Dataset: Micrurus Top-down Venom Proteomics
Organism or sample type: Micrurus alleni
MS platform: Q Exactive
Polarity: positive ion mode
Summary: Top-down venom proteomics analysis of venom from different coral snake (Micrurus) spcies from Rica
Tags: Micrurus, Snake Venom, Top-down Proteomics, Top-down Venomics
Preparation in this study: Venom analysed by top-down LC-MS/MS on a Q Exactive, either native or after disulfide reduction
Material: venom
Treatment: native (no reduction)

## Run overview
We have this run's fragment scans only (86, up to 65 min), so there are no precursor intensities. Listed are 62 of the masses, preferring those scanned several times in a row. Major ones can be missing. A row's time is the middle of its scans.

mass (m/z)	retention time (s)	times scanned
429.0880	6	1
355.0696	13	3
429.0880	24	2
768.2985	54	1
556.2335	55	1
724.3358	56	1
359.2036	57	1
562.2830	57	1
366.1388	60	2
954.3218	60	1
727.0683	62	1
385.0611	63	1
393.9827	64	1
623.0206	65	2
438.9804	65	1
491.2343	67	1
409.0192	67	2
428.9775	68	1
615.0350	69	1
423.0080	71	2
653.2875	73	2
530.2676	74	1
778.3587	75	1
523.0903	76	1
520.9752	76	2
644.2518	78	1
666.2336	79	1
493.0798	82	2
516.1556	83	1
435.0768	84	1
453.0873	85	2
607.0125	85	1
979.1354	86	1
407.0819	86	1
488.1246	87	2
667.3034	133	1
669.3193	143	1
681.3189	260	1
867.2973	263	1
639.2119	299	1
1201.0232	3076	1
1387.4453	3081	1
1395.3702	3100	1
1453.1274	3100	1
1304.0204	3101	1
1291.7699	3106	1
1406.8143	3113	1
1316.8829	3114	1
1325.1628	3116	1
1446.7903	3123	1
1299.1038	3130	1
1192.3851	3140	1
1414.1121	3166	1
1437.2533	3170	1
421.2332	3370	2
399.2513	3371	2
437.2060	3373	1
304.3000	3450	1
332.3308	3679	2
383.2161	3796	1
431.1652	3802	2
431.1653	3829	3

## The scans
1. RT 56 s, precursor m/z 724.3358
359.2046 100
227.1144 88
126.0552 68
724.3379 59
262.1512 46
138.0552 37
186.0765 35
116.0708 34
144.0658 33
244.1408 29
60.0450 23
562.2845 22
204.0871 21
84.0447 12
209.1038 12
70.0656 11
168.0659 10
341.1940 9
C28H50N7O15+; most likely C28H49N7O15 as [M+H]+. No structure assigned. Confidence 0.94.
Peak assignments:
60.0450 = C2H6NO+
70.0656 = C4H8N+
84.0447 = C4H6NO+
116.0708 = C5H10NO2+
126.0552 = C6H8NO2+
144.0658 = C6H10NO3+
168.0659 = C8H10NO3+
186.0765 = C8H12NO4+
204.0871 = C8H14NO5+
209.1038 = C9H13N4O2+
227.1144 = C9H15N4O3+
244.1408 = C9H18N5O3+
262.1512 = C9H20N5O4+
341.1940 = C14H25N6O4+
359.2046 = C14H27N6O5+
562.2845 = C22H40N7O10+ loss of C6H10O5
724.3379 = precursor

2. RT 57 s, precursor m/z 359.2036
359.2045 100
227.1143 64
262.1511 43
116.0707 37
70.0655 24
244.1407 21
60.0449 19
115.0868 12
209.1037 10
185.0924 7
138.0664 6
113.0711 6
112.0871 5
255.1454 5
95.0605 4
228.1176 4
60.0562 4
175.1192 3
C14H27N6O5+; most likely C14H26N6O5 as [M+H]+. No structure assigned. Confidence 0.98. Likely class: Polypeptides.
Peak assignments:
60.0449 = C2H6NO+
70.0655 = C4H8N+
95.0605 = C5H7N2+
112.0871 = C5H10N3+
113.0711 = C5H9N2O+
115.0868 = C5H11N2O+
116.0707 = C5H10NO2+
175.1192 = C6H15N4O2+ loss of C8H12N2O3
185.0924 = C8H13N2O3+ loss of C6H14N4O2
209.1037 = C9H13N4O2+ loss of C5H14N2O3
227.1143 = C9H15N4O3+ loss of C5H12N2O2
244.1407 = C9H18N5O3+ loss of C5H9NO2
255.1454 = C11H19N4O3+ loss of C3H8N2O2
262.1511 = C9H20N5O4+ loss of C5H7NO
359.2045 = precursor
Chance of each structure for C14H26N6O5 [M+H]+:
Ser-Arg-Pro, NC(N)=NCCCC(NC(=O)C(N)CO)C(=O)N1CCCC1C(=O)O (48%)
other (52%)

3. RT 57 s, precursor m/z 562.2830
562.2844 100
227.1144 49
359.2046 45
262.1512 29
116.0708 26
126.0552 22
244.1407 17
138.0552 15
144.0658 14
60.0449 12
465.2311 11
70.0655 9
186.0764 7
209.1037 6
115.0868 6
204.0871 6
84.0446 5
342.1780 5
C22H40N7O10+; most likely C22H39N7O10 as [M+H]+. No structure assigned. Confidence 1.00.
Peak assignments:
60.0449 = C2H6NO+
70.0655 = C4H8N+
84.0446 = C4H6NO+
115.0868 = C5H11N2O+
116.0708 = C5H10NO2+
126.0552 = C6H8NO2+
144.0658 = C6H10NO3+
186.0764 = C8H12NO4+
204.0871 = C8H14NO5+
209.1037 = C9H13N4O2+
227.1144 = C9H15N4O3+
244.1407 = C9H18N5O3+
262.1512 = C9H20N5O4+
342.1780 = C14H24N5O5+
359.2046 = C14H27N6O5+
465.2311 = C17H33N6O9+ loss of C5H7NO
562.2844 = precursor
Chance of each structure for C22H39N7O10 [M+H]+:
CC(=O)NC1C(OCC(N)C(=O)NC(CCCNC(=N)N)C(=O)N2CCCC2C(=O)O)OC(CO)C(O)C1O (in silico) (18%)
other (82%)

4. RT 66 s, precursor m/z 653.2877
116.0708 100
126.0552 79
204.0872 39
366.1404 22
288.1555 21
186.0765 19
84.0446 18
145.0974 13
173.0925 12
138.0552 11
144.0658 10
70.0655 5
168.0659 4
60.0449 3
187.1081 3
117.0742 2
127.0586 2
C26H45N4O15+; most likely C26H44N4O15 as [M+H]+. No structure assigned. Confidence 0.97. Likely class: Polypeptides.
Peak assignments:
70.0655 = C4H8N+
84.0446 = C4H6NO+
116.0708 = C5H10NO2+
126.0552 = C6H8NO2+
144.0658 = C6H10NO3+
145.0974 = C6H13N2O2+
173.0925 = C7H13N2O3+
186.0765 = C8H12NO4+
204.0872 = C8H14NO5+
288.1555 = C12H22N3O5+
366.1404 = C14H24NO10+
Chance of each structure for C26H44N4O15 [M+H]+:
CC(=O)NC1C(OC(C)C(N)C(=O)NC(C)C(=O)N2CCCC2C(=O)O)OC(CO)C(O)C1OC1OC(CO)C(O)C(O)C1O (in silico) (18%)
other (82%)

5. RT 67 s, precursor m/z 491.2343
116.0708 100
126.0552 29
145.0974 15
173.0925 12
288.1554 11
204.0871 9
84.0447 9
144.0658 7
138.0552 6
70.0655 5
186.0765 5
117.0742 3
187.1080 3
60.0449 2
C20H35N4O10+; most likely C20H34N4O10 as [M+H]+. No structure assigned. Confidence 1.00. Likely class: Carboxylic acids and derivatives.
Peak assignments:
70.0655 = C4H8N+
84.0447 = C4H6NO+
116.0708 = C5H10NO2+
126.0552 = C6H8NO2+
144.0658 = C6H10NO3+
145.0974 = C6H13N2O2+
173.0925 = C7H13N2O3+
186.0765 = C8H12NO4+
204.0871 = C8H14NO5+
288.1554 = C12H22N3O5+
Chance of each structure for C20H34N4O10 [M+H]+:
CC(=O)NC1C(OC(C)C(N)C(=O)NC(C)C(=O)N2CCCC2C(=O)O)OC(CO)C(O)C1O (in silico) (18%)
other (82%)

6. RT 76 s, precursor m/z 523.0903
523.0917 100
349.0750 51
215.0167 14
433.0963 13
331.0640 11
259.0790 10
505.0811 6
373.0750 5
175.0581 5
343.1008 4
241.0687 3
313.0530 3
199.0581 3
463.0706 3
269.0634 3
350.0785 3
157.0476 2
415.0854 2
Formula only (level 4): C23H22O12S, [M+H]+.
Peak assignments:
175.0581 = C11H11S+
199.0581 = C13H11S+
215.0167 = C12H7O2S+
241.0687 = C15H13OS+
259.0790 = C15H15O2S+
269.0634 = C16H13O2S+
313.0530 = C17H13O4S+
331.0640 = C17H15O5S+ loss of C6H8O7
343.1008 = C19H19O4S+ loss of C4H4O8
349.0750 = C17H17O6S+ loss of C6H6O6
373.0750 = C19H17O6S+ loss of C4H6O6
415.0854 = C21H19O7S+ loss of C2H4O5
433.0963 = C21H21O8S+ loss of C2H2O4
463.0706 = C21H19O10S+ loss of C2H4O2
505.0811 = C23H21O11S+ loss of H2O
523.0917 = precursor

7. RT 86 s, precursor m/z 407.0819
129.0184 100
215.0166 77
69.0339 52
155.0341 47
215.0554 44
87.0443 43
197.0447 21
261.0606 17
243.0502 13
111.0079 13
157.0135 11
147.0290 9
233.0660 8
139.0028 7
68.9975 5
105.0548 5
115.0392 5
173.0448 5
C15H19O13+; most likely C15H18O13 as [M+H]+. No structure assigned. Confidence 0.80.
Peak assignments:
68.9975 = C3HO2+
69.0339 = C4H5O+
87.0443 = C4H7O2+
105.0548 = C4H9O3+
111.0079 = C5H3O3+
115.0392 = C5H7O3+
129.0184 = C5H5O4+
147.0290 = C5H7O5+
155.0341 = C7H7O4+
157.0135 = C6H5O5+
173.0448 = C7H9O5+
197.0447 = C9H9O5+
215.0554 = C9H11O6+ loss of C6H8O7
233.0660 = C9H13O7+ loss of C6H6O6
243.0502 = C10H11O7+ loss of C5H8O6
261.0606 = C10H13O8+ loss of C5H6O5

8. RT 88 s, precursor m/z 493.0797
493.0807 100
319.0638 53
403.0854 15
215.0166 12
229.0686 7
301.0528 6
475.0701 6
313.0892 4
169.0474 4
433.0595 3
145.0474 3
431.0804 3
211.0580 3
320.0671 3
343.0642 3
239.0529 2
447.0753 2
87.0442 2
C16H22NaO16+; most likely C16H22O16 as [M+Na]+. No structure assigned. Confidence 0.99. Likely class: Carboxylic acids and derivatives.
Peak assignments:
145.0474 = C4H10NaO4+
169.0474 = C6H10NaO4+
211.0580 = C8H12NaO5+
215.0166 = C6H8NaO7+
229.0686 = C8H14NaO6+
239.0529 = C9H12NaO6+
301.0528 = C10H14NaO9+ loss of C6H8O7
313.0892 = C12H18NaO8+ loss of C4H4O8
319.0638 = C10H16NaO10+ loss of C6H6O6
343.0642 = C12H16NaO10+ loss of C4H6O6
403.0854 = C14H20NaO12+ loss of C2H2O4
431.0804 = C15H20NaO13+ loss of CH2O3
433.0595 = C14H18NaO14+ loss of C2H4O2
447.0753 = C15H20NaO14+ loss of CH2O2
475.0701 = C16H20NaO15+ loss of H2O
493.0807 = precursor
Chance of each structure for C16H22O16 [M+Na]+:
O=C(O)CC(O)(CC(=O)OCC(O)C(O)COC(=O)CC(O)(CC(=O)O)C(=O)O)C(=O)O (in silico) (18%)
O=C(O)CC(O)(CC(=O)OCC(O)C(CO)OC(=O)CC(O)(CC(=O)O)C(=O)O)C(=O)O (in silico) (3%)
other (79%)

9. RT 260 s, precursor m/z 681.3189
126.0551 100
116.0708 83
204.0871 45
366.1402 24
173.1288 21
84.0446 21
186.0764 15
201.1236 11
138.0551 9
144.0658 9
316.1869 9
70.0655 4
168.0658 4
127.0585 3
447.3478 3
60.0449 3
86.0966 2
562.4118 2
C28H49N4O15+; most likely C28H48N4O15 as [M+H]+. No structure assigned. Confidence 0.84.
Peak assignments:
70.0655 = C4H8N+
84.0446 = C4H6NO+
116.0708 = C5H10NO2+
126.0551 = C6H8NO2+
144.0658 = C6H10NO3+
168.0658 = C8H10NO3+
173.1288 = C8H17N2O2+
186.0764 = C8H12NO4+
201.1236 = C9H17N2O3+
204.0871 = C8H14NO5+
316.1869 = C14H26N3O5+
366.1402 = C14H24NO10+

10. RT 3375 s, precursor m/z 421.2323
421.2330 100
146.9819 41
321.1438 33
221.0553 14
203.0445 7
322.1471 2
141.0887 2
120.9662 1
C18H39NaO7P+; most likely C18H39O7P as [M+Na]+. No structure assigned. Confidence 1.00. Likely class: Organic phosphoric acids and derivatives.
Peak assignments:
141.0887 = C6H14NaO2+
146.9819 = C2H5NaO4P+
203.0445 = C6H13NaO4P+
221.0553 = C6H15NaO5P+
321.1438 = C12H27NaO6P+ loss of C6H12O
421.2330 = precursor
Chance of each structure for C18H39O7P [M+Na]+:
Tri(butoxyethyl)phosphate, CCCCOCCOP(=O)(OCCOCCCC)OCCOCCCC (17%)
other (83%)

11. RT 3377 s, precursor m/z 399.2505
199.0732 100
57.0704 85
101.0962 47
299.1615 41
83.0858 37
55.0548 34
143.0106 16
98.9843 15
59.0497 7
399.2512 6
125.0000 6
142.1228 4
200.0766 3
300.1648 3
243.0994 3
Appears at about the same time as scan 10, and the two masses fit one molecule, C18H39O7P, as [M+Na]+ there and [M+H]+ here. C18H39O7P, seen as [M+H]+; assigned to Tri(butoxyethyl)phosphate, CCCCOCCOP(=O)(OCCOCCCC)OCCOCCCC. Confidence 0.97. Likely class: Organic phosphoric acids and derivatives.
Peak assignments:
55.0548 = C4H7+
57.0704 = C4H9+ (*CCCC)
59.0497 = C3H7O+
83.0858 = C6H11+
98.9843 = H4O4P+
101.0962 = C6H13O+ (*CCOCCCC)
125.0000 = C2H6O4P+
143.0106 = C2H8O5P+
199.0732 = C6H16O5P+
299.1615 = C12H28O6P+ (*OP(=O)(OCCOCCCC)OCCOCCCC)
399.2512 = precursor
Chance of each structure for C18H39O7P [M+H]+:
Tri(butoxyethyl)phosphate, CCCCOCCOP(=O)(OCCOCCCC)OCCOCCCC (97%)
other (3%)

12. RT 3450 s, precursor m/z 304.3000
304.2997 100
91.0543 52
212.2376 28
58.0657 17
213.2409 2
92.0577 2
Benzododecinium, CCCCCCCCCCCC[N+](C)(C)Cc1ccccc1 or a close isomer (C21H38N, [M]+). Confidence 0.97. Likely class: Benzene and substituted derivatives.
Peak assignments:
58.0657 = C3H8N+
91.0543 = C7H7+
212.2376 = C14H30N+ loss of C7H8
304.2997 = precursor

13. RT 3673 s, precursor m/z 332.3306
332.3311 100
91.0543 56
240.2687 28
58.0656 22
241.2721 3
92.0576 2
Benzyl-dimethyl-tetradecylammonium, CCCCCCCCCCCCCC[N+](C)(C)Cc1ccccc1 or a close isomer (C23H42N, [M]+). Confidence 0.97. Likely class: Benzene and substituted derivatives.
Peak assignments:
58.0656 = C3H8N+
91.0543 = C7H7+
240.2687 = C16H34N+ loss of C7H8
332.3311 = precursor

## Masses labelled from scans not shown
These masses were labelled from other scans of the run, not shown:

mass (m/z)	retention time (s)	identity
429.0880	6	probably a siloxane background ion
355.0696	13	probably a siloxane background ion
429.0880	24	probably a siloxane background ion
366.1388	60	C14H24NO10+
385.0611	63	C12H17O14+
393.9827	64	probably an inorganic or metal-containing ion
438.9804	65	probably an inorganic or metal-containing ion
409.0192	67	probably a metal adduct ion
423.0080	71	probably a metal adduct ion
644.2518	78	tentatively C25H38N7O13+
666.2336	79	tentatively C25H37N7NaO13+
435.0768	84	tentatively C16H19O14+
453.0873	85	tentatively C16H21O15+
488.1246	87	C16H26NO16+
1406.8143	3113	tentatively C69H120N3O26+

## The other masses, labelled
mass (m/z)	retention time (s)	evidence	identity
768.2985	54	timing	probably [M+2Na-H]+ of the molecule that gives 724.3358 (C28H49N7O15)
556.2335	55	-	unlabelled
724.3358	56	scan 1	probably C28H49N7O15 [M+H]+
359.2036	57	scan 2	probably C14H26N6O5 [M+H]+
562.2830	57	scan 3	probably C22H39N7O10 [M+H]+
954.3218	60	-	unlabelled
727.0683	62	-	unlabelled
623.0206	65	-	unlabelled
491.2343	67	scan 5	probably C20H34N4O10 [M+H]+
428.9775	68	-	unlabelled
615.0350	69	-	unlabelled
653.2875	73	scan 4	probably C26H44N4O15 [M+H]+
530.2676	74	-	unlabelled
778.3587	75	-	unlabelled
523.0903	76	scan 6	probably C23H22O12S [M+H]+
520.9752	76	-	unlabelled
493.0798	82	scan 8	probably C16H22O16 [M+Na]+
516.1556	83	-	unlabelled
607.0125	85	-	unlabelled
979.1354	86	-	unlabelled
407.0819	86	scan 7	probably C15H18O13 [M+H]+
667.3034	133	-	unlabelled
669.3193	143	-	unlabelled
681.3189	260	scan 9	probably C28H48N4O15 [M+H]+
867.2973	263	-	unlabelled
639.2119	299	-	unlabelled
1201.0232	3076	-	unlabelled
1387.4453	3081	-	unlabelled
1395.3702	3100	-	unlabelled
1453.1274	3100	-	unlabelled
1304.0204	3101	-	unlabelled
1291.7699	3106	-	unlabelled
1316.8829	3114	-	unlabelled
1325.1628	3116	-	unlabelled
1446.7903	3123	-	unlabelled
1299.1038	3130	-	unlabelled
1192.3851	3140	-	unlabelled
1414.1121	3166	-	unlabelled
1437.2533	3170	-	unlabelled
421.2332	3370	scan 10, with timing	probably [M+Na]+ of the molecule that gives 399.2513 (Tri(butoxyethyl)phosphate), usually a lab contaminant
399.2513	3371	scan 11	Tri(butoxyethyl)phosphate, C18H39O7P [M+H]+, usually a lab contaminant
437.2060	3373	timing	probably [M+K]+ of the molecule that gives 399.2513 (Tri(butoxyethyl)phosphate), usually a lab contaminant
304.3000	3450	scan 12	Benzododecinium or an isomer, C21H38N [M]+, usually a lab contaminant
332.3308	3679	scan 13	Benzyl-dimethyl-tetradecylammonium or an isomer, C23H42N [M]+, usually a lab contaminant
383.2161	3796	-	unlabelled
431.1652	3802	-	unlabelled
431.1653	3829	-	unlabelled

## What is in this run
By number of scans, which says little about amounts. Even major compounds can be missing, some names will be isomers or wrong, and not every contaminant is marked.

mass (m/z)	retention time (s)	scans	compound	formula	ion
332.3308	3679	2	Benzyl-dimethyl-tetradecylammonium or an isomer, usually a lab contaminant	C23H42N	[M]+
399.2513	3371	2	Tri(butoxyethyl)phosphate, usually a lab contaminant	C18H39O7P	[M+H]+
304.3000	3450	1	Benzododecinium or an isomer, usually a lab contaminant	C21H38N	[M]+